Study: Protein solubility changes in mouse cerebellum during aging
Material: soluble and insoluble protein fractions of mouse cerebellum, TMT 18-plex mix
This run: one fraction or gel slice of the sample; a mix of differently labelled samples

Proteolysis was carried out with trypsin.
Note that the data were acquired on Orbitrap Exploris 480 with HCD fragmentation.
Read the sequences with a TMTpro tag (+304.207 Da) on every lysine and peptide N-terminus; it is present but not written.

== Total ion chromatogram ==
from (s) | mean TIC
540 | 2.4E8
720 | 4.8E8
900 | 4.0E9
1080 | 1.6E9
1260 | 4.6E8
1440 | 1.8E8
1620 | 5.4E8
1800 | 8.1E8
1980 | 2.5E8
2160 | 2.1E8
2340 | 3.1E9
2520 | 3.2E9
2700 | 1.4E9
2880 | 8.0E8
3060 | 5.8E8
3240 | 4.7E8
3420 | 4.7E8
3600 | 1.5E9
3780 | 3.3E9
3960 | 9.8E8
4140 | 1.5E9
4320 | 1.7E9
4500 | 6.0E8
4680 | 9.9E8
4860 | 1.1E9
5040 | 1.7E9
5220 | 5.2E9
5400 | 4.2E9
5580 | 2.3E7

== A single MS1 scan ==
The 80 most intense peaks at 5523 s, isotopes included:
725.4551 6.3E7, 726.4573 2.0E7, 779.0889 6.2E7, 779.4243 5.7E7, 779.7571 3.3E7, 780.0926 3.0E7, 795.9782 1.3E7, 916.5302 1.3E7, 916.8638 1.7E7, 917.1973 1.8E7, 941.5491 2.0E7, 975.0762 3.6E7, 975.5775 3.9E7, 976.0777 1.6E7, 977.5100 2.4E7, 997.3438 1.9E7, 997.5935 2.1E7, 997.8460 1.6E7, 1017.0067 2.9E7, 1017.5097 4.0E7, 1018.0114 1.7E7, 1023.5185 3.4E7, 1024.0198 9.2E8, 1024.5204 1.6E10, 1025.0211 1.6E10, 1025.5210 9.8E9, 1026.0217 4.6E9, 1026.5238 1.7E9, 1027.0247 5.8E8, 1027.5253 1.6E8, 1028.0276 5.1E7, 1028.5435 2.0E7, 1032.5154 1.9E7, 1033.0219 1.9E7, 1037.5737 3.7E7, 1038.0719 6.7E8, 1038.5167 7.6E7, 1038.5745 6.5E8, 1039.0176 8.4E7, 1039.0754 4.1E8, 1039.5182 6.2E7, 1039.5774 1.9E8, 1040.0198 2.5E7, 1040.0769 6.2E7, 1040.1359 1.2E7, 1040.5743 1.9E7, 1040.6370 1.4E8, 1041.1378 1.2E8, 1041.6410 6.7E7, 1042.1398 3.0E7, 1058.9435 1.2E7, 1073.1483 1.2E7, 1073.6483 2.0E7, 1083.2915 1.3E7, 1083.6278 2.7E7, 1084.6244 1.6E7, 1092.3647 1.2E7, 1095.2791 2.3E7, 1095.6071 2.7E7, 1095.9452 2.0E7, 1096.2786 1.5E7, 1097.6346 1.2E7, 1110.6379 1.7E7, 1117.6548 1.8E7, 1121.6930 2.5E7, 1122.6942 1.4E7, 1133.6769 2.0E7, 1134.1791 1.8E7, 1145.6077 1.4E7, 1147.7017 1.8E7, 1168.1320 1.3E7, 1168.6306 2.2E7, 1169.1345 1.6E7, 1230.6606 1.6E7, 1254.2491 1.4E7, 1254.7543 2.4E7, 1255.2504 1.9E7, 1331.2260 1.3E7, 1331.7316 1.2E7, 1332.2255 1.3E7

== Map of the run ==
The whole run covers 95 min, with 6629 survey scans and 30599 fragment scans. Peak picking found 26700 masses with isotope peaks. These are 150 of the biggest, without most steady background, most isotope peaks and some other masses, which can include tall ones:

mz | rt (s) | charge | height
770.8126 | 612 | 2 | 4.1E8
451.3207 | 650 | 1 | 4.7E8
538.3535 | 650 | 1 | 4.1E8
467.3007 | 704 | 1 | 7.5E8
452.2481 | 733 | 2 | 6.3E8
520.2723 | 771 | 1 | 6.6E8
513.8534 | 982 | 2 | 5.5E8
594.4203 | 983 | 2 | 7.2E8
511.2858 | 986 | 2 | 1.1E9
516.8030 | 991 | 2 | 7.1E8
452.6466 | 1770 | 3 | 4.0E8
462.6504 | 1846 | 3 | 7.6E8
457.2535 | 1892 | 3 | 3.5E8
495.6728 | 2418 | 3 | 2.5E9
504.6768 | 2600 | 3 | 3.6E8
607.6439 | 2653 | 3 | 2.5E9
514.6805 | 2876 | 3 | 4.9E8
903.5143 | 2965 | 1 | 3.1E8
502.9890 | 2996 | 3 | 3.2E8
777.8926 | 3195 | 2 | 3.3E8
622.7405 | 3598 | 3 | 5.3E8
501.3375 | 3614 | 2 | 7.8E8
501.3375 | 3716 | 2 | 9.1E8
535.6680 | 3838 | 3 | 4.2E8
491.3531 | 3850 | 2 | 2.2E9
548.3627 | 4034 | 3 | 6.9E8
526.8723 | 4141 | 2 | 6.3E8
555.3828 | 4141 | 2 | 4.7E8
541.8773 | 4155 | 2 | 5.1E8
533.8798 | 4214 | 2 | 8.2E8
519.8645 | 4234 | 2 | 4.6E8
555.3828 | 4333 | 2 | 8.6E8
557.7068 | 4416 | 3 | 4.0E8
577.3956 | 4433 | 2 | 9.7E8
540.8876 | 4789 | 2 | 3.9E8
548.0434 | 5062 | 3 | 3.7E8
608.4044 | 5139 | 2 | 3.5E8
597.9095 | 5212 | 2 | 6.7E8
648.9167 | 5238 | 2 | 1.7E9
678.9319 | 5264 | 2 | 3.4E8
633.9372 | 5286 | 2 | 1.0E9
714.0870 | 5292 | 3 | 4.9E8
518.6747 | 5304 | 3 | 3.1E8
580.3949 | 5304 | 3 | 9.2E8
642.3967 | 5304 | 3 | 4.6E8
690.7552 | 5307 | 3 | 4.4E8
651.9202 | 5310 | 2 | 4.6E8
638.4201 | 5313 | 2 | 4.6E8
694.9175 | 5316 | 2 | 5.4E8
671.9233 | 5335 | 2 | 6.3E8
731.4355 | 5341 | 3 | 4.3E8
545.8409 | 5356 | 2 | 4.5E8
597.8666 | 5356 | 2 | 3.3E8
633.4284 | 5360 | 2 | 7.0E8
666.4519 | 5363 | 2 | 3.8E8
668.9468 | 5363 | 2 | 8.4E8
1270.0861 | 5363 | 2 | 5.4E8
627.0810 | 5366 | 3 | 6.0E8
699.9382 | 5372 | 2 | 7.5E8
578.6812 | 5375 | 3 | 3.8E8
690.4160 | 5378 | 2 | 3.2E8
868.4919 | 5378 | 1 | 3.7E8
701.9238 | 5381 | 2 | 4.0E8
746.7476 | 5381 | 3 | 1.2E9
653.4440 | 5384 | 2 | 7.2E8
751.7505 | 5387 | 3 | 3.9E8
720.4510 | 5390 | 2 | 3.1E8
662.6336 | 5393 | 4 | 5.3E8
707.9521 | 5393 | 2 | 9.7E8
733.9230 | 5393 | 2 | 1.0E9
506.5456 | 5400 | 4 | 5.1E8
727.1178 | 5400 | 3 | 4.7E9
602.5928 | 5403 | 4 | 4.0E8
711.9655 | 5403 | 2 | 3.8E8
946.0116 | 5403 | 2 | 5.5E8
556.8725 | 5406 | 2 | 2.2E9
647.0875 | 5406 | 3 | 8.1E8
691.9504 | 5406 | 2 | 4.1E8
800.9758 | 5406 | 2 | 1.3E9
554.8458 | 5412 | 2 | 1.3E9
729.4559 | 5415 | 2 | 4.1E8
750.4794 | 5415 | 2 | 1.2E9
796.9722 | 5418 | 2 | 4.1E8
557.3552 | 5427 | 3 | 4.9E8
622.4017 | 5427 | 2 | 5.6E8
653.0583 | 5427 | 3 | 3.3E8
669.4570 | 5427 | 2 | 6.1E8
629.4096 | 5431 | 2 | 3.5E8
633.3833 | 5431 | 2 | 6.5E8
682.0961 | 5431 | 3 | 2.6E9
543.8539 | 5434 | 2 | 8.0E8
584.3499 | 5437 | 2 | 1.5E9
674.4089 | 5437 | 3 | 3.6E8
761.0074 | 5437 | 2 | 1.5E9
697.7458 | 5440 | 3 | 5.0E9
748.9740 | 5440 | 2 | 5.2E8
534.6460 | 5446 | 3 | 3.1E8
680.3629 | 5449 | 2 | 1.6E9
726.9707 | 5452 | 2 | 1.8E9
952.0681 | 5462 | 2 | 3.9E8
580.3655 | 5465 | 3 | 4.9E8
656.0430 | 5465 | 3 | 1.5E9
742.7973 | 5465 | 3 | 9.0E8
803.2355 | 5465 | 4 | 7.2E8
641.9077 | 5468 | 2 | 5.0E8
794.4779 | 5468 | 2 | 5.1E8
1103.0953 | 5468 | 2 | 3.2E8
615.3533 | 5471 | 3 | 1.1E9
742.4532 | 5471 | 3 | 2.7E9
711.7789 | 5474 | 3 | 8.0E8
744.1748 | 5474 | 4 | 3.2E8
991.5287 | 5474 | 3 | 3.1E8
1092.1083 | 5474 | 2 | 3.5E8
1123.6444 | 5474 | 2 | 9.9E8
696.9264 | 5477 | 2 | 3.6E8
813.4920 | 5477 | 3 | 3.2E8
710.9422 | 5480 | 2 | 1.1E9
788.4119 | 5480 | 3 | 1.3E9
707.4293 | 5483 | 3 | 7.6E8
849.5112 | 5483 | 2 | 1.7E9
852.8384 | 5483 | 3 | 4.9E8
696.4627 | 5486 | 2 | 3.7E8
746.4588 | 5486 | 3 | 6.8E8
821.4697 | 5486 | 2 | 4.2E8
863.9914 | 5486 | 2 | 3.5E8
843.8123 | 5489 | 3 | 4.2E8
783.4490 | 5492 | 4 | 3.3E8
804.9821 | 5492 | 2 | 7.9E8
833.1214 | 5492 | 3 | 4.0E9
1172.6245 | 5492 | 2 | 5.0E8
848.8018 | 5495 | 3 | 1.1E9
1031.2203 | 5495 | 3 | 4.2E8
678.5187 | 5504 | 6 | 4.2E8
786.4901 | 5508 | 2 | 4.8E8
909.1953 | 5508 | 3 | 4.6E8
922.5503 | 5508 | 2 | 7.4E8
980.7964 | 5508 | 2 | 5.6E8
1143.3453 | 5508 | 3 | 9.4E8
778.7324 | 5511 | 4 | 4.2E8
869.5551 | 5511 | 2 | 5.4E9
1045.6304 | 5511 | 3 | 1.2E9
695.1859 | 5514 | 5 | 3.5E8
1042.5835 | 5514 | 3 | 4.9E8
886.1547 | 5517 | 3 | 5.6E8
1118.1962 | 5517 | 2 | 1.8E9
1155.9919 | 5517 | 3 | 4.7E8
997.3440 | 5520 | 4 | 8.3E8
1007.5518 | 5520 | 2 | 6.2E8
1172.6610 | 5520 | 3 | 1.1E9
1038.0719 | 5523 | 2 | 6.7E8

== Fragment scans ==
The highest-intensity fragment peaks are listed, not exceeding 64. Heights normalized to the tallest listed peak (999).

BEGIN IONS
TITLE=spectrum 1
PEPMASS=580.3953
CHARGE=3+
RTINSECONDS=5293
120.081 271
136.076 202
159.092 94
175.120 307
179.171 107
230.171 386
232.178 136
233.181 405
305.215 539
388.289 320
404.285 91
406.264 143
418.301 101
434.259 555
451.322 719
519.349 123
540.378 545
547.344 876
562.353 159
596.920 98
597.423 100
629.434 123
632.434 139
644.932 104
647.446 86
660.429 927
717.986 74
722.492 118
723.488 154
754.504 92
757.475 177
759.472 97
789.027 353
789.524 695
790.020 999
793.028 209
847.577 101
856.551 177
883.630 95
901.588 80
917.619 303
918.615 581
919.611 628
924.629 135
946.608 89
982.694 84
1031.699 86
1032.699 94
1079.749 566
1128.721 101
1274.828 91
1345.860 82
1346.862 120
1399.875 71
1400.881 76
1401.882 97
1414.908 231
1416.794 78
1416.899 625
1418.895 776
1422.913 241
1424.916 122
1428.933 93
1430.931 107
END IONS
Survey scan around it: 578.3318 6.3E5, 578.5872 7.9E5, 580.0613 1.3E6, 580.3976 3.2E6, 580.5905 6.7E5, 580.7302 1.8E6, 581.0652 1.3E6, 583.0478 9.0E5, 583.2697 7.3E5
Interpretation: ELLPVKK
Probability: 99%
Lower-ranked matches: nothing close
Labelled peaks:
305.22 → intact tag
406.26 → a1+
434.26 → b1+
451.32 → y1+
519.35 → a2+
540.38 → y4++
547.34 → b2+
596.92 → y5++
597.42 → y5++ 13C
629.43 → internal PVK
632.43 → a3+
644.93 → b6++
660.43 → b3+
757.48 → b4+
856.55 → b5+
883.63 → y2+
982.69 → y3+
1079.75 → y4+

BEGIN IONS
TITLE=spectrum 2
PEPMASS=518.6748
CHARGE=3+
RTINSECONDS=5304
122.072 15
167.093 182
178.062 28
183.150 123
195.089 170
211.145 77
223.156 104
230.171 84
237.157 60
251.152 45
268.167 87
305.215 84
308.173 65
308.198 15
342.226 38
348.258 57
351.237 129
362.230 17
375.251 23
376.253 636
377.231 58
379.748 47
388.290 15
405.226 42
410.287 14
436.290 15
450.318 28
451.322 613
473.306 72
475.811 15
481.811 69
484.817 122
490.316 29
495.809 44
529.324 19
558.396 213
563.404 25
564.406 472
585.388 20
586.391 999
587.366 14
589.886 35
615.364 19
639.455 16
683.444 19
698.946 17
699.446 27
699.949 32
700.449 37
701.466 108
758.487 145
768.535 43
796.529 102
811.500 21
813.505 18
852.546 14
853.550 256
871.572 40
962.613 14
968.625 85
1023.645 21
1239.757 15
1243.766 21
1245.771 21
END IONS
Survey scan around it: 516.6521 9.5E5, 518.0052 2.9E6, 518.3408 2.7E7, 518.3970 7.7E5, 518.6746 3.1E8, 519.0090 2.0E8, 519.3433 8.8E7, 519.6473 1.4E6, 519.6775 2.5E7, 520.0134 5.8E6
Interpretation: APLPLGHIK
Probability: 99%
Lower-ranked matches: nothing close
Labelled peaks:
167.09 → internal GH-CO
183.15 → internal PL-CO
195.09 → internal GH
211.15 → internal PL
223.16 → internal HI-CO
251.15 → internal HI
268.17 → internal PLG
305.22 → intact tag
308.17 → internal LGH
308.20 → internal PLP
348.26 → a1+
351.24 → y3++
376.25 → b1+
379.75 → y4++
405.23 → internal PLGH
436.29 → y5++
451.32 → y1+
473.31 → b2+
484.82 → y6++
495.81 → b7++
558.40 → a3+
564.41 → y2+
586.39 → b3+
589.89 → y8++
615.36 → internal PLPLGH
683.44 → b4+
701.47 → y3+
758.49 → y4+
768.54 → a5+
796.53 → b5+
853.55 → b6+
871.57 → y5+
968.63 → y6+

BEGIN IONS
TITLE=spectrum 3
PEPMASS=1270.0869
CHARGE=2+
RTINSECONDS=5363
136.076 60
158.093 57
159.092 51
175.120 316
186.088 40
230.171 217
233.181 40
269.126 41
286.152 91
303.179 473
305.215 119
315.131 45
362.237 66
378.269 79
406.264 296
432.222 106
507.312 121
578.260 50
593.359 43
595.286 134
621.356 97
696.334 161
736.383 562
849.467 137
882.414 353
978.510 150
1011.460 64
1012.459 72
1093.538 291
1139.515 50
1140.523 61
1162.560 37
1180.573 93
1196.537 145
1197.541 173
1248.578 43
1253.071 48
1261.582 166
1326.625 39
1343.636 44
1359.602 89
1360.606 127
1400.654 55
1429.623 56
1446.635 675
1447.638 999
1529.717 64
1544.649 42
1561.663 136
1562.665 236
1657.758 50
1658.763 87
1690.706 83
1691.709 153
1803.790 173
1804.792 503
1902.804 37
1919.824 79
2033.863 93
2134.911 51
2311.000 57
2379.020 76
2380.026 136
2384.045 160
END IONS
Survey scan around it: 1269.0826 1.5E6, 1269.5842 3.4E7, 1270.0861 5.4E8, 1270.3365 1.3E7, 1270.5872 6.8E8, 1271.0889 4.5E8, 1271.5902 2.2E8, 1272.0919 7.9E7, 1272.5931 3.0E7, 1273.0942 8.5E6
Interpretation: TTNDLEDSYGQEWTYEQR
Probability: 99%
Lower-ranked matches: nothing close
Labelled peaks:
136.08 → Imm-Y
158.09 → y1-NH3+
159.09 → Imm-W
175.12 → y1+
186.09 → internal GQ
286.15 → y2-NH3+
303.18 → y2+
305.22 → intact tag
315.13 → internal GQE
378.27 → a1+
406.26 → b1+
432.22 → y3+
507.31 → b2+
578.26 → y4-NH3+
593.36 → a3+
595.29 → y4+
621.36 → b3+
696.33 → y5+
736.38 → b4+
849.47 → b5+
882.41 → y6+
978.51 → b6+
1011.46 → y7+
1012.46 → y7+ 13C
1093.54 → b7+
1139.52 → y8+
1140.52 → y8+ 13C
1162.56 → b8-H2O+
1180.57 → b8+
1196.54 → y9+
1197.54 → y9+ 13C
1261.58 → p-NH3++
1343.64 → b9+
1359.60 → y10+
1360.61 → y10+ 13C
1400.65 → b10+
1446.64 → y11+
1447.64 → y11+ 13C
1544.65 → y12-NH3+
1561.66 → y12+
1562.67 → y12+ 13C
1657.76 → b12+
1658.76 → b12+ 13C
1690.71 → y13+
1691.71 → y13+ 13C
1803.79 → y14+

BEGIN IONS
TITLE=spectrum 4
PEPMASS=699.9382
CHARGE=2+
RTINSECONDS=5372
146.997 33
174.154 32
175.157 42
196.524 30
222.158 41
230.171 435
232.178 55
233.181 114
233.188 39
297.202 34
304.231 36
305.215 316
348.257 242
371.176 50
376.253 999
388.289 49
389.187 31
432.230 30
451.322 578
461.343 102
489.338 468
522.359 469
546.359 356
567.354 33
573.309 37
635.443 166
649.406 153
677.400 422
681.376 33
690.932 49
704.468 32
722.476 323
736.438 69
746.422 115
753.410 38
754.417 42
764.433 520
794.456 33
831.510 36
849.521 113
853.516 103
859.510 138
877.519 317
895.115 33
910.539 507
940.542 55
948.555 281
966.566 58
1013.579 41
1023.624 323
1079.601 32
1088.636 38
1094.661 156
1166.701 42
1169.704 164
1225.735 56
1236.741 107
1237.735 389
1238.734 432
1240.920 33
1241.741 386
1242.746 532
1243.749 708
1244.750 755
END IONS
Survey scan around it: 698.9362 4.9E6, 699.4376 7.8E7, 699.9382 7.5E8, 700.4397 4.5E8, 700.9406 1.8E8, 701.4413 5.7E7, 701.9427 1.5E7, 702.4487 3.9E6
Interpretation: AIGMSLAK
Probability: 99%
Lower-ranked matches: nothing close
Labelled peaks:
305.22 → intact tag
348.26 → a1+
376.25 → b1+
389.19 → internal IGMS
451.32 → y1+
461.34 → a2+
489.34 → b2+
522.36 → y2+
546.36 → b3+
635.44 → y3+
649.41 → a4+
677.40 → b4+
690.93 → p-H2O++
704.47 → y4-H2O+
722.48 → y4+
736.44 → a5+
746.42 → b5-H2O+
764.43 → b5+
849.52 → a6+
853.52 → y5+
859.51 → b6-H2O+
877.52 → b6+
910.54 → y6+
948.56 → b7+
1023.62 → y7+

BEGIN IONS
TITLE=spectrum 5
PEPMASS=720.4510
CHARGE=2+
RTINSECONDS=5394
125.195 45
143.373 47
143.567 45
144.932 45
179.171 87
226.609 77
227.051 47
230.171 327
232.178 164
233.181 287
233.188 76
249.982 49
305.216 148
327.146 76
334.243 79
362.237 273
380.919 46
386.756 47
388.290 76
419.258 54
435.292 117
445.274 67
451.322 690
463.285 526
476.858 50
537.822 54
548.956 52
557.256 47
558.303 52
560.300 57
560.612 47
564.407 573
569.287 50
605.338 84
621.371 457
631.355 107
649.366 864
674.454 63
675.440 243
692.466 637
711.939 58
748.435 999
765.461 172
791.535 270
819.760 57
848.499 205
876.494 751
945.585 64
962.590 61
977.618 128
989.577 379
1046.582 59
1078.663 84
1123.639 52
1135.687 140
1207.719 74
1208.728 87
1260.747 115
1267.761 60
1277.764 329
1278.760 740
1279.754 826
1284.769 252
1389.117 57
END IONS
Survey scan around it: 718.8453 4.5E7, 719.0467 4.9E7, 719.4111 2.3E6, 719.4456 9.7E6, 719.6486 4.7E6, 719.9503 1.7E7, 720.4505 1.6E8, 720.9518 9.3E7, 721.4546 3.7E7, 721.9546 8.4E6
Interpretation: GTWVQLK
Probability: 99%
Lower-ranked matches: nothing close
Labelled peaks:
305.22 → intact tag
334.24 → a1+
362.24 → b1+
435.29 → a2+
445.27 → b2-H2O+
451.32 → y1+
463.29 → b2+
564.41 → y2+
621.37 → a3+
631.36 → b3-H2O+
649.37 → b3+
674.45 → y3-H2O+
675.44 → y3-NH3+
692.47 → y3+
711.94 → p-NH3++
748.44 → b4+
791.54 → y4+
848.50 → a5+
876.49 → b5+
977.62 → y5+
989.58 → b6+
1078.66 → y6+

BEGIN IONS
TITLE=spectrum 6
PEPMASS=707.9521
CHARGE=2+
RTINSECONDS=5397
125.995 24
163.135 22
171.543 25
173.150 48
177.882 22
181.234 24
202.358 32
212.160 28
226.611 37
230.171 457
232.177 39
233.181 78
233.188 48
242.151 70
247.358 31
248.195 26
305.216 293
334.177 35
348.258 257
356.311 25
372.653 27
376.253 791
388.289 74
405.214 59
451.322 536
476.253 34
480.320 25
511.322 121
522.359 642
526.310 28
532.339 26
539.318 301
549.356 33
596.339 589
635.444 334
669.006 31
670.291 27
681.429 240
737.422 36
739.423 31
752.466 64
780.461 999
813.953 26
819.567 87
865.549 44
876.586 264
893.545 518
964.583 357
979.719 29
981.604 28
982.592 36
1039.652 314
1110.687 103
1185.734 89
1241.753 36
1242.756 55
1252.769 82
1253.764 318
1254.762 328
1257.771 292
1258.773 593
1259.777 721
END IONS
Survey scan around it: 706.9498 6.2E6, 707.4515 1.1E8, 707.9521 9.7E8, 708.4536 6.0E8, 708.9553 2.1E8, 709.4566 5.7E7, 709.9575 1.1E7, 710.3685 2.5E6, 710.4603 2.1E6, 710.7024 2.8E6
Interpretation: AYGLALAK
Probability: 98%
Lower-ranked matches: nothing close
Labelled peaks:
242.15 → internal GLA
305.22 → intact tag
334.18 → internal YGL
348.26 → a1+
376.25 → b1+
405.21 → internal YGLA
451.32 → y1+
511.32 → a2+
522.36 → y2+
539.32 → b2+
596.34 → b3+
635.44 → y3+
752.47 → a5+
780.46 → b5+
819.57 → y5+
865.55 → a6+
876.59 → y6+
893.55 → b6+
964.58 → b7+
1039.65 → y7+

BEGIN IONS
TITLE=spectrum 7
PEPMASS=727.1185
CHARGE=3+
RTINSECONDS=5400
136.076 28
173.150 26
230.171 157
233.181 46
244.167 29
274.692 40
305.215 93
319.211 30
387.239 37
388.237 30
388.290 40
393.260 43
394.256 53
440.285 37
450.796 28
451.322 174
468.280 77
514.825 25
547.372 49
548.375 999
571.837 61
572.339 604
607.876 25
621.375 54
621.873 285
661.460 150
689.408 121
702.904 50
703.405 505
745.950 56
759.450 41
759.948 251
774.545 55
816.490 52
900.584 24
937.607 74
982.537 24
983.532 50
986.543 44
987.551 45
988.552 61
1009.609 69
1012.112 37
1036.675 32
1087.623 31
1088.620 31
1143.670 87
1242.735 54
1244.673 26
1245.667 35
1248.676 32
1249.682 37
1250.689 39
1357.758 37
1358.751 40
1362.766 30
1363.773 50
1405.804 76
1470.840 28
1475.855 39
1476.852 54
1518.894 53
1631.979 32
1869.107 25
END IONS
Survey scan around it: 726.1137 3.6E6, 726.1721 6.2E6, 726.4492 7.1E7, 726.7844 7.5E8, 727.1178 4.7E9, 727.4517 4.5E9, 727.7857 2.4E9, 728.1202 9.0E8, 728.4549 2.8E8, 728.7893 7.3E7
Interpretation: YKQDVYLLPK
Probability: 99%
Lower-ranked matches: nothing close
Labelled peaks:
136.08 → Imm-Y
274.69 → y2++
305.22 → intact tag
440.29 → a1+
450.80 → b2++
451.32 → y1+
468.28 → b1+
514.83 → b3++
548.38 → y2+
572.34 → b4++
621.87 → b5++
661.46 → y3+
703.41 → b6++
759.95 → b7++
774.55 → y4+
816.49 → b8++
900.58 → b2+
937.61 → y5+
1036.68 → y6+
1143.67 → b4+
1242.74 → b5+
1405.80 → b6+
1518.89 → b7+
1631.98 → b8+

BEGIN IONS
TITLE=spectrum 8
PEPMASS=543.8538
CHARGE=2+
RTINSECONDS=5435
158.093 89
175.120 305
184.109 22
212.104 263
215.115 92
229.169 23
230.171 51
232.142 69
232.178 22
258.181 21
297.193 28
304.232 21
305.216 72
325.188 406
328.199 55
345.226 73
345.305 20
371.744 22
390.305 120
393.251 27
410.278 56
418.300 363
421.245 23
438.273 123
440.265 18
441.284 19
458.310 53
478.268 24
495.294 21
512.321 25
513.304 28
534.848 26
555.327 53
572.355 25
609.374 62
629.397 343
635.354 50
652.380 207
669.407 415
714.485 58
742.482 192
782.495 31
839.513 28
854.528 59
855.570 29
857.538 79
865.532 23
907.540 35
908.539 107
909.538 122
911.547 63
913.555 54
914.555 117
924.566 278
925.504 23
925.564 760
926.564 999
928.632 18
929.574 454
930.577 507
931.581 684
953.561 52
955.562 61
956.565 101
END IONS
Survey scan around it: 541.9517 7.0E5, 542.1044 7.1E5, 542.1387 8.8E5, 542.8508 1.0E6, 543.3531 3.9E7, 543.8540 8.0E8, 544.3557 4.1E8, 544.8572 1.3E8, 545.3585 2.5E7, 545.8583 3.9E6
Interpretation: LPNLLGR
Probability: 99%
Lower-ranked matches: nothing close
Labelled peaks:
158.09 → y1-NH3+
175.12 → y1+
215.12 → y2-NH3+
232.14 → y2+
305.22 → intact tag
325.19 → internal PNL
328.20 → y3-NH3+
345.23 → y3+
390.31 → a1+
418.30 → b1+
438.27 → internal PNLL
441.28 → y4-NH3+
458.31 → y4+
495.29 → internal PNLLG
534.85 → p-H2O++
555.33 → y5-NH3+
572.36 → y5+
629.40 → b3+
652.38 → y6-NH3+
669.41 → y6+
714.49 → a4+
742.48 → b4+
855.57 → b5+

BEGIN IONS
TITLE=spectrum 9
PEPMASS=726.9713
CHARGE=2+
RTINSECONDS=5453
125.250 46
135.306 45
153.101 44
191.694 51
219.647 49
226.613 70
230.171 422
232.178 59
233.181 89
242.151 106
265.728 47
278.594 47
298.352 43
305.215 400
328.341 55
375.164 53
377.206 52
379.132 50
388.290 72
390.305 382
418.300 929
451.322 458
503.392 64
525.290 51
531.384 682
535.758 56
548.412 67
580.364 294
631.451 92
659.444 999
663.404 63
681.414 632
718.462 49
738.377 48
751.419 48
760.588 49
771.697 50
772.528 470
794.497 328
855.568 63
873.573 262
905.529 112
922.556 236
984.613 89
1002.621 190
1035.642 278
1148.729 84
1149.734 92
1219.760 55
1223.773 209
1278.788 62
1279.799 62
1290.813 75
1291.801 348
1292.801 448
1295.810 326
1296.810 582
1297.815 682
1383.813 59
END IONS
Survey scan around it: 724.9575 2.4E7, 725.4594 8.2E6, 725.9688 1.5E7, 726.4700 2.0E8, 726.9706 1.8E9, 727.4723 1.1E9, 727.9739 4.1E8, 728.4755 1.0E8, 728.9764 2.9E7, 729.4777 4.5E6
Interpretation: LLQLTEK
Probability: 99%
Lower-ranked matches: nothing close
Labelled peaks:
242.15 → internal LQ
305.22 → intact tag
390.31 → a1+
418.30 → b1+
451.32 → y1+
503.39 → a2+
531.38 → b2+
580.36 → y2+
631.45 → a3+
659.44 → b3+
663.40 → y3-H2O+
681.41 → y3+
718.46 → p-NH3++
772.53 → b4+
794.50 → y4+
855.57 → b5-H2O+
873.57 → b5+
905.53 → y5-NH3+
922.56 → y5+
984.61 → b6-H2O+
1002.62 → b6+
1035.64 → y6+

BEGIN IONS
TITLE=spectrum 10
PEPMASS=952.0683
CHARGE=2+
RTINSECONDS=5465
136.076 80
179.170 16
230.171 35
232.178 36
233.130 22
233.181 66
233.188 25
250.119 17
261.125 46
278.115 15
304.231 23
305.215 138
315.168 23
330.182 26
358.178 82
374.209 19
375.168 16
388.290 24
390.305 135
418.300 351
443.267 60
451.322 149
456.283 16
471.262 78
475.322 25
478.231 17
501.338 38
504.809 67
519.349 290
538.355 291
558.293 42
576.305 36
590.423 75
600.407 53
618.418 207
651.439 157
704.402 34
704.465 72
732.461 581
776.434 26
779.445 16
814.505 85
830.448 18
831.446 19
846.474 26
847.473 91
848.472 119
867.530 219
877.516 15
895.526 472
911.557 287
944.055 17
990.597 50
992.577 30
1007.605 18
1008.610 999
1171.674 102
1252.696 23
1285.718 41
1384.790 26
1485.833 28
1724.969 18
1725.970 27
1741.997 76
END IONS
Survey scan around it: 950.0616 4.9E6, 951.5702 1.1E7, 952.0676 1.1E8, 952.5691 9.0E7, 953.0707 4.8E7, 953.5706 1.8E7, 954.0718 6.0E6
Interpretation: ITVNYPPYISK
Probability: 99%
Lower-ranked matches: nothing close
Labelled peaks:
136.08 → Imm-Y
233.13 → internal YP-CO
250.12 → internal NY-CO
261.13 → internal YP
278.12 → internal NY
305.22 → intact tag
315.17 → internal TVN
358.18 → internal YPP
374.21 → internal PYI
375.17 → internal NYP
390.31 → a1+
418.30 → b1+
451.32 → y1+
456.28 → y5++
471.26 → internal PPYI
478.23 → internal TVNY
501.34 → b2-H2O+
504.81 → y6++
519.35 → b2+
538.36 → y2+
558.29 → internal PPYIS
590.42 → a3+
600.41 → b3-H2O+
618.42 → b3+
651.44 → y3+
704.47 → a4+
732.46 → b4+
814.51 → y4+
867.53 → a5+
877.52 → b5-H2O+
895.53 → b5+
911.56 → y5+
990.60 → y6-H2O+
992.58 → b6+
1008.61 → y6+
1171.67 → y7+
1252.70 → b8+
1285.72 → y8+
1384.79 → y9+
1485.83 → y10+

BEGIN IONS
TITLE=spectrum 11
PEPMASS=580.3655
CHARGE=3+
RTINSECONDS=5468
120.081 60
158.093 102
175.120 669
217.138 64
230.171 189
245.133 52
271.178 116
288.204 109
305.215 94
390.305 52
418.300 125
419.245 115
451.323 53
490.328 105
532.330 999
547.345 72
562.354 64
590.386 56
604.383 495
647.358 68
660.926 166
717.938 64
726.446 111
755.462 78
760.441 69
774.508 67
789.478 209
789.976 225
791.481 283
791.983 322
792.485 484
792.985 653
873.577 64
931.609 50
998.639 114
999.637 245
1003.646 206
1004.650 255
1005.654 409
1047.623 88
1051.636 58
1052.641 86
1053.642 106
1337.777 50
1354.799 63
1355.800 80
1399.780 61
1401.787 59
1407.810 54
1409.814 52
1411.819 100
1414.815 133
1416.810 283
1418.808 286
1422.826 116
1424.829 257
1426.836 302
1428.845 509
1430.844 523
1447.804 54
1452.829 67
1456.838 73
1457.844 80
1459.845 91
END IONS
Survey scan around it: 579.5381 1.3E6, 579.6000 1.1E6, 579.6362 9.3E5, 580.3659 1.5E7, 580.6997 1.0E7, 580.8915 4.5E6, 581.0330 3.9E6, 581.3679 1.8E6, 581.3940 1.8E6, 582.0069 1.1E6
Interpretation: LEKLDIMIR
Probability: 99%
Lower-ranked matches: nothing close
Labelled peaks:
158.09 → y1-NH3+
175.12 → y1+
271.18 → y2-NH3+
288.20 → y2+
305.22 → intact tag
390.31 → a1+
418.30 → b1+
419.25 → y3+
490.33 → b3++
532.33 → y4+
547.35 → b2+
604.38 → b5++
647.36 → y5+
660.93 → b6++
717.94 → b7-NH3++
726.45 → b7++
760.44 → y6+
774.51 → internal KLDI

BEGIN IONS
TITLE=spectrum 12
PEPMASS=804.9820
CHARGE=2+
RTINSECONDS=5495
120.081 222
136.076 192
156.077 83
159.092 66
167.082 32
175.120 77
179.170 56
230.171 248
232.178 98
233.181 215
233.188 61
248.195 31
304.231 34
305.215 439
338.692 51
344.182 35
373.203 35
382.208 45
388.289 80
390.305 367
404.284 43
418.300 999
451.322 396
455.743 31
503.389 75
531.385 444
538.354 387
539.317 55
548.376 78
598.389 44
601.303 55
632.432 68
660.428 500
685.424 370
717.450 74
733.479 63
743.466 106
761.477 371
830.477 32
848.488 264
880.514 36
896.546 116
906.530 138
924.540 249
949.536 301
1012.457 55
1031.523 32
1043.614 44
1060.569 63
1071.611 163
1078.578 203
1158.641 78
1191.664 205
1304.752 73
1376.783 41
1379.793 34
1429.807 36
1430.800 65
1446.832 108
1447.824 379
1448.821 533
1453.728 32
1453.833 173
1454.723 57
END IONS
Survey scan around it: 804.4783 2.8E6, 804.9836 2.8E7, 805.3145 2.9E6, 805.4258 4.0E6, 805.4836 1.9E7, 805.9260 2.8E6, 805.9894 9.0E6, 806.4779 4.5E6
Interpretation: LIETYFSK
Probability: 99%
Lower-ranked matches: nothing close
Labelled peaks:
120.08 → Imm-F
136.08 → Imm-Y
305.22 → intact tag
344.18 → internal IET
390.31 → a1+
418.30 → b1+
451.32 → y1+
503.39 → a2+
531.39 → b2+
538.35 → y2+
632.43 → a3+
660.43 → b3+
685.42 → y3+
733.48 → a4+
743.47 → b4-H2O+
761.48 → b4+
830.48 → y4-H2O+
848.49 → y4+
896.55 → a5+
906.53 → b5-H2O+
924.54 → b5+
949.54 → y5+
1043.61 → a6+
1060.57 → y6-H2O+
1071.61 → b6+
1078.58 → y6+
1158.64 → b7+
1191.66 → y7+

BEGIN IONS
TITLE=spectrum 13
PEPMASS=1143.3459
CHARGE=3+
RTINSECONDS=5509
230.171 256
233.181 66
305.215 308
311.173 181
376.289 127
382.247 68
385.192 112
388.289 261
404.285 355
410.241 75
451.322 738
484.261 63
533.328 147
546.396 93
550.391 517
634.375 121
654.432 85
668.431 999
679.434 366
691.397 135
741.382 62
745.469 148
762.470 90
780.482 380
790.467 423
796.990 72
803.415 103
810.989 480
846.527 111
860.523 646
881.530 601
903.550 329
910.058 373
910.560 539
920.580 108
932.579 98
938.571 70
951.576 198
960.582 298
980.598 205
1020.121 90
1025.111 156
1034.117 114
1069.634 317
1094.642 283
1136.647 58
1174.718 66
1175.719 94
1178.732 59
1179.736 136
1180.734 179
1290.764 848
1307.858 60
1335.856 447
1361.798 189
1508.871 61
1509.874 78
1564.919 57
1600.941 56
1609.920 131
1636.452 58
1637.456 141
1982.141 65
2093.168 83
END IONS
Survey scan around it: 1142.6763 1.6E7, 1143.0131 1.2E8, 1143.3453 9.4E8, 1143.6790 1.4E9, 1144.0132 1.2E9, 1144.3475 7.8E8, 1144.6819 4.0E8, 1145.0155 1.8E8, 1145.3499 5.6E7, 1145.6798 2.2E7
Interpretation: VETGVLKPGMVVTFAPVNVTTEVK
Probability: 99%
Lower-ranked matches: nothing close
Labelled peaks:
305.22 → intact tag
311.17 → internal PVN
376.29 → a1+
385.19 → internal PGMV
404.29 → b1+
410.24 → internal PVNV
451.32 → y1+
484.26 → internal PGMVV
533.33 → b2+
546.40 → internal LK
550.39 → y2+
634.38 → b3+
668.43 → b7++
679.43 → y3+
691.40 → b4+
745.47 → b9++
762.47 → y4-H2O+
780.48 → y4+
790.47 → b5+
810.99 → b10++
860.52 → b11++
881.53 → y5+
903.55 → b6+
910.06 → b12++
910.56 → b12++ 13C
951.58 → b13-H2O++
960.58 → b13++
980.60 → y6+
1025.11 → b14-H2O++
1034.12 → b14++
1069.63 → b15++
1094.64 → y7+
1290.76 → y9+
1307.86 → a7+
1335.86 → b7+
1361.80 → y10+
1508.87 → y11+
1509.87 → y11+ 13C
1609.92 → y12+
2093.17 → y17+

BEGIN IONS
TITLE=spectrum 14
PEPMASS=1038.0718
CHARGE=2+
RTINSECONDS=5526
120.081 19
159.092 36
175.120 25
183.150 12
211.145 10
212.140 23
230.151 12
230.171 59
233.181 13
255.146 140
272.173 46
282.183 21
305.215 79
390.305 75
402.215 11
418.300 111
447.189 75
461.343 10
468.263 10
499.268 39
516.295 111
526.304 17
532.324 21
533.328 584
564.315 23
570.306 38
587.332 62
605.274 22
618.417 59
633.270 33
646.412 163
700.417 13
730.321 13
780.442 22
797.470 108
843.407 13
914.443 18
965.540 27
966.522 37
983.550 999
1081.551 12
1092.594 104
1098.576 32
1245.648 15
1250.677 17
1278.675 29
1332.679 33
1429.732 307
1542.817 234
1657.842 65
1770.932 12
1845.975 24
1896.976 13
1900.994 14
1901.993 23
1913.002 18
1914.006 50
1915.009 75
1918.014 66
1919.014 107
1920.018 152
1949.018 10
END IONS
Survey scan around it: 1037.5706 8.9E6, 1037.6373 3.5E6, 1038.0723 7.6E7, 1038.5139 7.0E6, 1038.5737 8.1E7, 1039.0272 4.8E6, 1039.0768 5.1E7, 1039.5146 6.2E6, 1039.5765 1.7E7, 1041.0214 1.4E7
Interpretation: IDIPSFDWPIAPFPR
Probability: 99%
Lower-ranked matches: nothing close
Labelled peaks:
120.08 → Imm-F
159.09 → Imm-W
175.12 → y1+
183.15 → internal IP-CO
211.15 → internal IP
255.15 → y2-NH3+
272.17 → y2+
282.18 → internal PIA
305.22 → intact tag
390.31 → a1+
402.22 → y3-NH3+
418.30 → b1+
447.19 → internal PSFD
468.26 → internal WPIA
499.27 → y4-NH3+
516.30 → y4+
526.30 → internal PIAPF
533.33 → b2+
570.31 → y5-NH3+
587.33 → y5+
618.42 → a3+
633.27 → internal PSFDW
646.41 → b3+
700.42 → y6+
730.32 → internal PSFDWP
780.44 → y7-NH3+
797.47 → y7+
966.52 → y8-NH3+
983.55 → y8+
1081.55 → y9-NH3+
1092.59 → b7+
1098.58 → y9+
1245.65 → y10+
1250.68 → a8+
1278.68 → b8+
1332.68 → y11+
1429.73 → y12+
1542.82 → y13+
1657.84 → y14+

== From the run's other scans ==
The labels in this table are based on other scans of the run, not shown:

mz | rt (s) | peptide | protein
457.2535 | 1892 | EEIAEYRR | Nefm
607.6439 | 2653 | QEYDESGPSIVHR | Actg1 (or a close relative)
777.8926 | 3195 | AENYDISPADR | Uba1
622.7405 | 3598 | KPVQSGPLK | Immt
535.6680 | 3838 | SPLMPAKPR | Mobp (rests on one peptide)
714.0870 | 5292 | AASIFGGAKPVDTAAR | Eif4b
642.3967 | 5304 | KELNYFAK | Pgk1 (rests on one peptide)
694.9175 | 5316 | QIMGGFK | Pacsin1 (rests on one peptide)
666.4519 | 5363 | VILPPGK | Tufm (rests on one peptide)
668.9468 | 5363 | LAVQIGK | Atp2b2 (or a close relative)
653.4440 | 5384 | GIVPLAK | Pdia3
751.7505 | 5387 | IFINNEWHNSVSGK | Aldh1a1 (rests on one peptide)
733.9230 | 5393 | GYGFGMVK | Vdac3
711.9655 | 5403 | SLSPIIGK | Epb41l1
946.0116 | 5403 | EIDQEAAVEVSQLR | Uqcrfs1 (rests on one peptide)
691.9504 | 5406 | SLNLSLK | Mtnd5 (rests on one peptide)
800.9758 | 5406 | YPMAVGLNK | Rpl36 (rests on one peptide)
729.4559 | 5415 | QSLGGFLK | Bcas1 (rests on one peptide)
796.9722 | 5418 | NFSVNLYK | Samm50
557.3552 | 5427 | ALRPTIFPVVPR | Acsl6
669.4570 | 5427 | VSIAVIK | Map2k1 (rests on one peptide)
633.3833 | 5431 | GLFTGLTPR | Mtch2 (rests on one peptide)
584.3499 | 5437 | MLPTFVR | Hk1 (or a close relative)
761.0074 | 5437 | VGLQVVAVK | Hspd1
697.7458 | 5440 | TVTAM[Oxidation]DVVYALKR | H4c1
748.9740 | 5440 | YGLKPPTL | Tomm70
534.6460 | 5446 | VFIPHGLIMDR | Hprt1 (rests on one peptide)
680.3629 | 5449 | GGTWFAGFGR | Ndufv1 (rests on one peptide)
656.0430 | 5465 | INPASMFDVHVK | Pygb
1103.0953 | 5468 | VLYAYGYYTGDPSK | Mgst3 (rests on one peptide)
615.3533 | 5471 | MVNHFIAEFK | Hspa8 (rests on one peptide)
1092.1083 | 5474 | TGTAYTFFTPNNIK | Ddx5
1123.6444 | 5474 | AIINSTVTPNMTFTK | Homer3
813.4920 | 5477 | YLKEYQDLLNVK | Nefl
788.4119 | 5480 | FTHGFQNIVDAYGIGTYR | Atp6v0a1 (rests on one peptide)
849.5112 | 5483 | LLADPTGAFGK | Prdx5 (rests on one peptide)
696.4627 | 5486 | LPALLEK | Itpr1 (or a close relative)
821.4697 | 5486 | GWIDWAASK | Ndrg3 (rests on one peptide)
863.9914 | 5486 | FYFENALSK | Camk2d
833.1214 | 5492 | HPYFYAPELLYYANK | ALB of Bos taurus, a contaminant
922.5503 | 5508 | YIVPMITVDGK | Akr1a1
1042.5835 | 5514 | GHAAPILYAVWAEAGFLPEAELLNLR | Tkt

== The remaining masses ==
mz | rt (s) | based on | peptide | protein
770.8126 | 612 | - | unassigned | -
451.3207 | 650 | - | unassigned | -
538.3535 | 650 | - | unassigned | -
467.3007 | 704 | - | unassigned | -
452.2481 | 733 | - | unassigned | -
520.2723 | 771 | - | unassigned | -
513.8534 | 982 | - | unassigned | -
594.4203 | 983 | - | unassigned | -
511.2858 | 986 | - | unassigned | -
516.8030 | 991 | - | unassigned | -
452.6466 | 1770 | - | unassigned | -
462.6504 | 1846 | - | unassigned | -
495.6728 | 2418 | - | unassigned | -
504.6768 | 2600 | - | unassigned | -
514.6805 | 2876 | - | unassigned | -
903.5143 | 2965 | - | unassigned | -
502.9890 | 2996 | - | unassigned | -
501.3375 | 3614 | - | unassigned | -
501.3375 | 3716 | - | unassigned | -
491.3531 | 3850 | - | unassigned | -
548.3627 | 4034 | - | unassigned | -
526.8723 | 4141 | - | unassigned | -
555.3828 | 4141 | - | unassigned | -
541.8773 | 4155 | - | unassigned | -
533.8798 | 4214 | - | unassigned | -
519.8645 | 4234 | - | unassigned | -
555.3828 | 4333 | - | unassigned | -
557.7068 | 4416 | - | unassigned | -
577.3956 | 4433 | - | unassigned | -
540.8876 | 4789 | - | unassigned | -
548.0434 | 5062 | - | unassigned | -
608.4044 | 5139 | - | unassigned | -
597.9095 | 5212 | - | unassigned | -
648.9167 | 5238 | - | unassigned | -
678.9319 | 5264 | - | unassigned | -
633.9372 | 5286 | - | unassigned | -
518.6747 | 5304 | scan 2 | APLPLGHIK | Lta4h
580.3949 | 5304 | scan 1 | ELLPVKK | Dhx9
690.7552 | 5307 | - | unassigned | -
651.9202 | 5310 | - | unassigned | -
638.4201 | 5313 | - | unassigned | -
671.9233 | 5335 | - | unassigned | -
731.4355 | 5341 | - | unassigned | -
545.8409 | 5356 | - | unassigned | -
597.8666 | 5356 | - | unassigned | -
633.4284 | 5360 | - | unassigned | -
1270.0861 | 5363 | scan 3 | TTNDLEDSYGQEWTYEQR | Atp1a2
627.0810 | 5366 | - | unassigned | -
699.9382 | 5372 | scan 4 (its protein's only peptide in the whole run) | AIGMSLAK | Auh (rests on one peptide)
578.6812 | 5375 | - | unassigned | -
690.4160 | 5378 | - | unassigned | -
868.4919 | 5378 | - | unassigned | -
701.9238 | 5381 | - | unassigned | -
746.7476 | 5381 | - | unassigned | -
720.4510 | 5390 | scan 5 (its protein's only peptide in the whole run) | GTWVQLK | Rpl21 (rests on one peptide)
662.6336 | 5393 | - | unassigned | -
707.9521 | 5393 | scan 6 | AYGLALAK | Tkt (or a close relative)
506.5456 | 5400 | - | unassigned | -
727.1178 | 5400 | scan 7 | YKQDVYLLPK | Ahcyl2 (or a close relative)
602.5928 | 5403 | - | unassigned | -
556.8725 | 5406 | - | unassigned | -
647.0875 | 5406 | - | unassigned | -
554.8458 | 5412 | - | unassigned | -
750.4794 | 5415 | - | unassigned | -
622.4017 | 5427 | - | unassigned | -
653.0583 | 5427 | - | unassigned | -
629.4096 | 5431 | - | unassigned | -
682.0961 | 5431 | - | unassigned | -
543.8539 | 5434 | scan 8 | LPNLLGR | Samm50
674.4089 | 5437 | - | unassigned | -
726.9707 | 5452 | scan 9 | LLQLTEK | Sptbn1
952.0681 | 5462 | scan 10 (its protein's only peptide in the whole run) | ITVNYPPYISK | Opcml (rests on one peptide)
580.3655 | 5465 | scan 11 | LEKLDIMIR | Ap1b1 (or a close relative)
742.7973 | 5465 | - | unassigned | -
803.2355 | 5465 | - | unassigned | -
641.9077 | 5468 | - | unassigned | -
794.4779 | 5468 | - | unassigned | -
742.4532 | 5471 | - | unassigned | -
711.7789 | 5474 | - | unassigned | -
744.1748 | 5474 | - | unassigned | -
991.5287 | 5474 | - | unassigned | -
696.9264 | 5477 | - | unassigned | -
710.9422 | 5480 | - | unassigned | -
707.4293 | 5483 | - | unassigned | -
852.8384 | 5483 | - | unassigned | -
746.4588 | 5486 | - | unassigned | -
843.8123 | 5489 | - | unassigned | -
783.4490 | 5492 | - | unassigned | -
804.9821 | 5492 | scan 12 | LIETYFSK | Plp1
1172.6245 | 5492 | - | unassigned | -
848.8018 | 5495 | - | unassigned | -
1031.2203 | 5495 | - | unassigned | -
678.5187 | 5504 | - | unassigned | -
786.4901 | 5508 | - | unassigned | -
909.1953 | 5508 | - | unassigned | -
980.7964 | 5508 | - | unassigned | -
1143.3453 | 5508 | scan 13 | VETGVLKPGMVVTFAPVNVTTEVK | Eef1a1
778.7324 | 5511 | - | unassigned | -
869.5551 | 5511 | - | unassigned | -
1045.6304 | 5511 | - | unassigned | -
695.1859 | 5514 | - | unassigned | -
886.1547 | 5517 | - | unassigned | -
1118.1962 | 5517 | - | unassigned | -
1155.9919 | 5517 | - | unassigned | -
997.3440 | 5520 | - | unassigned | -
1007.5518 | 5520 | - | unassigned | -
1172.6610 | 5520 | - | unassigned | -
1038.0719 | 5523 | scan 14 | IDIPSFDWPIAPFPR | Abat

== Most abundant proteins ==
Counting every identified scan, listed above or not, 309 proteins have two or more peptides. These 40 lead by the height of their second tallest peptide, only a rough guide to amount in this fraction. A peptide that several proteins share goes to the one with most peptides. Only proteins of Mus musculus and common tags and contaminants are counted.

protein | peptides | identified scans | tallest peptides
Histone H2B type 1-C/E/G (H2bc4, Q6ZWY9) (or a close relative) | 6 | 28 | 1.7E10 1.6E10 8.8E6
Transketolase (Tkt, P40142) | 3 | 5 | 9.7E8 4.9E8 6.9E6
Sorting and assembly machinery component 50 homolog (Samm50, Q8BGH2) | 2 | 2 | 8.0E8 4.1E8
Ubiquitin-like modifier-activating enzyme 1 (Uba1, Q02053) | 4 | 8 | 8.6E8 3.3E8 3.7E6
Spectrin alpha chain, non-erythrocytic 1 (Sptan1, P16546) | 6 | 31 | 2.6E8 2.4E8 2.4E6
Excitatory amino acid transporter 2 (Slc1a2, P43006) | 3 | 44 | 2.1E8 1.8E8 8.7E6
Histone H4 (H4c1, P62806) | 7 | 9 | 5.0E9 1.6E8 4.4E7
Dynamin-1-like protein (Dnm1l, Q8K1M6) | 2 | 2 | 2.6E8 1.5E8
Plectin (Plec, Q9QXS1) | 9 | 17 | 1.9E8 1.2E8 2.9E7
Aspartate aminotransferase, cytoplasmic (Got1, P05201) | 2 | 9 | 2.6E8 1.2E8
Bifunctional glutamate/proline--tRNA ligase (Eprs1, Q8CGC7) | 2 | 2 | 1.1E8 1.0E8
MICOS complex subunit Mic60 (Immt, Q8CAQ8) | 3 | 25 | 5.3E8 9.4E7 2.7E7
Neurofilament medium polypeptide (Nefm, P08553) | 5 | 25 | 3.5E8 9.0E7 2.5E7
Sodium/potassium-transporting ATPase subunit alpha-2 (Atp1a2, Q6PIE5) | 4 | 5 | 5.4E8 8.4E7 3.0E6
Neurofilament light polypeptide (Nefl, P08551) | 4 | 11 | 3.2E8 7.8E7 1.0E7
Non-selective voltage-gated ion channel VDAC3 (Vdac3, Q60931) | 2 | 11 | 1.0E9 7.2E7
Spectrin beta chain (Sptbn2, Q68FG2) | 7 | 10 | 8.5E7 7.1E7 2.6E6
Hexokinase-1 (Hk1, P17710) | 5 | 16 | 1.5E9 6.7E7 8.2E6
Visinin-like protein 1 (Vsnl1, P62761) | 3 | 24 | 1.1E8 6.4E7 0
Long-chain-fatty-acid--CoA ligase 6 (Acsl6, Q91WC3) | 3 | 3 | 4.9E8 6.2E7 0
Protein disulfide-isomerase A3 (Pdia3, P27773) | 2 | 2 | 7.2E8 6.2E7
Transitional endoplasmic reticulum ATPase (Vcp, Q01853) | 5 | 24 | 1.2E8 5.1E7 2.5E7
Pyruvate carboxylase, mitochondrial (Pc, Q05920) | 2 | 3 | 2.6E8 5.1E7
AP-2 complex subunit alpha-1 (Ap2a1, P17426) | 4 | 8 | 5.4E7 5.0E7 3.0E7
Neural cell adhesion molecule 1 (Ncam1, P13595) | 2 | 9 | 2.7E8 4.8E7
Protein bassoon (Bsn, O88737) | 4 | 22 | 5.3E7 4.1E7 1.3E7
Protein RUFY3 (Rufy3, Q9D394) | 4 | 13 | 5.0E7 4.1E7 8.5E5
Unconventional myosin-Id (Myo1d, Q5SYD0) | 3 | 3 | 5.7E7 4.0E7 4.5E6
Plasma membrane calcium-transporting ATPase 2 (Atp2b2, Q9R0K7) | 4 | 11 | 8.4E8 3.9E7 3.7E6
Sodium/potassium-transporting ATPase subunit beta-1 (Atp1b1, P14094) | 2 | 3 | 1.7E8 3.4E7
Probable ATP-dependent RNA helicase DDX5 (Ddx5, Q61656) | 2 | 4 | 3.5E8 3.3E7
Putative adenosylhomocysteinase 3 (Ahcyl2, Q68FL4) | 4 | 15 | 4.7E9 2.9E7 3.0E6
Vimentin (Vim, P20152) | 4 | 12 | 1.5E8 2.9E7 9.0E5
Solute carrier family 12 member 5 (Slc12a5, Q91V14) | 5 | 6 | 1.6E8 2.9E7 2.0E6
Calcium/calmodulin-dependent protein kinase type IV (Camk4, P08414) | 2 | 4 | 7.9E8 2.8E7
SUMO-activating enzyme subunit 2 (Uba2, Q9Z1F9) | 3 | 6 | 1.5E8 2.6E7 9.2E5
Microtubule-associated protein 1A (Map1a, Q9QYR6) | 4 | 10 | 8.5E7 2.5E7 1.9E6
Creatine kinase U-type, mitochondrial (Ckmt1, P30275) | 2 | 10 | 2.7E8 2.4E7
4-aminobutyrate aminotransferase, mitochondrial (Abat, P61922) | 2 | 11 | 6.7E8 2.3E7
Glycogen phosphorylase, brain form (Pygb, Q8CI94) | 3 | 7 | 1.5E9 2.3E7 2.3E6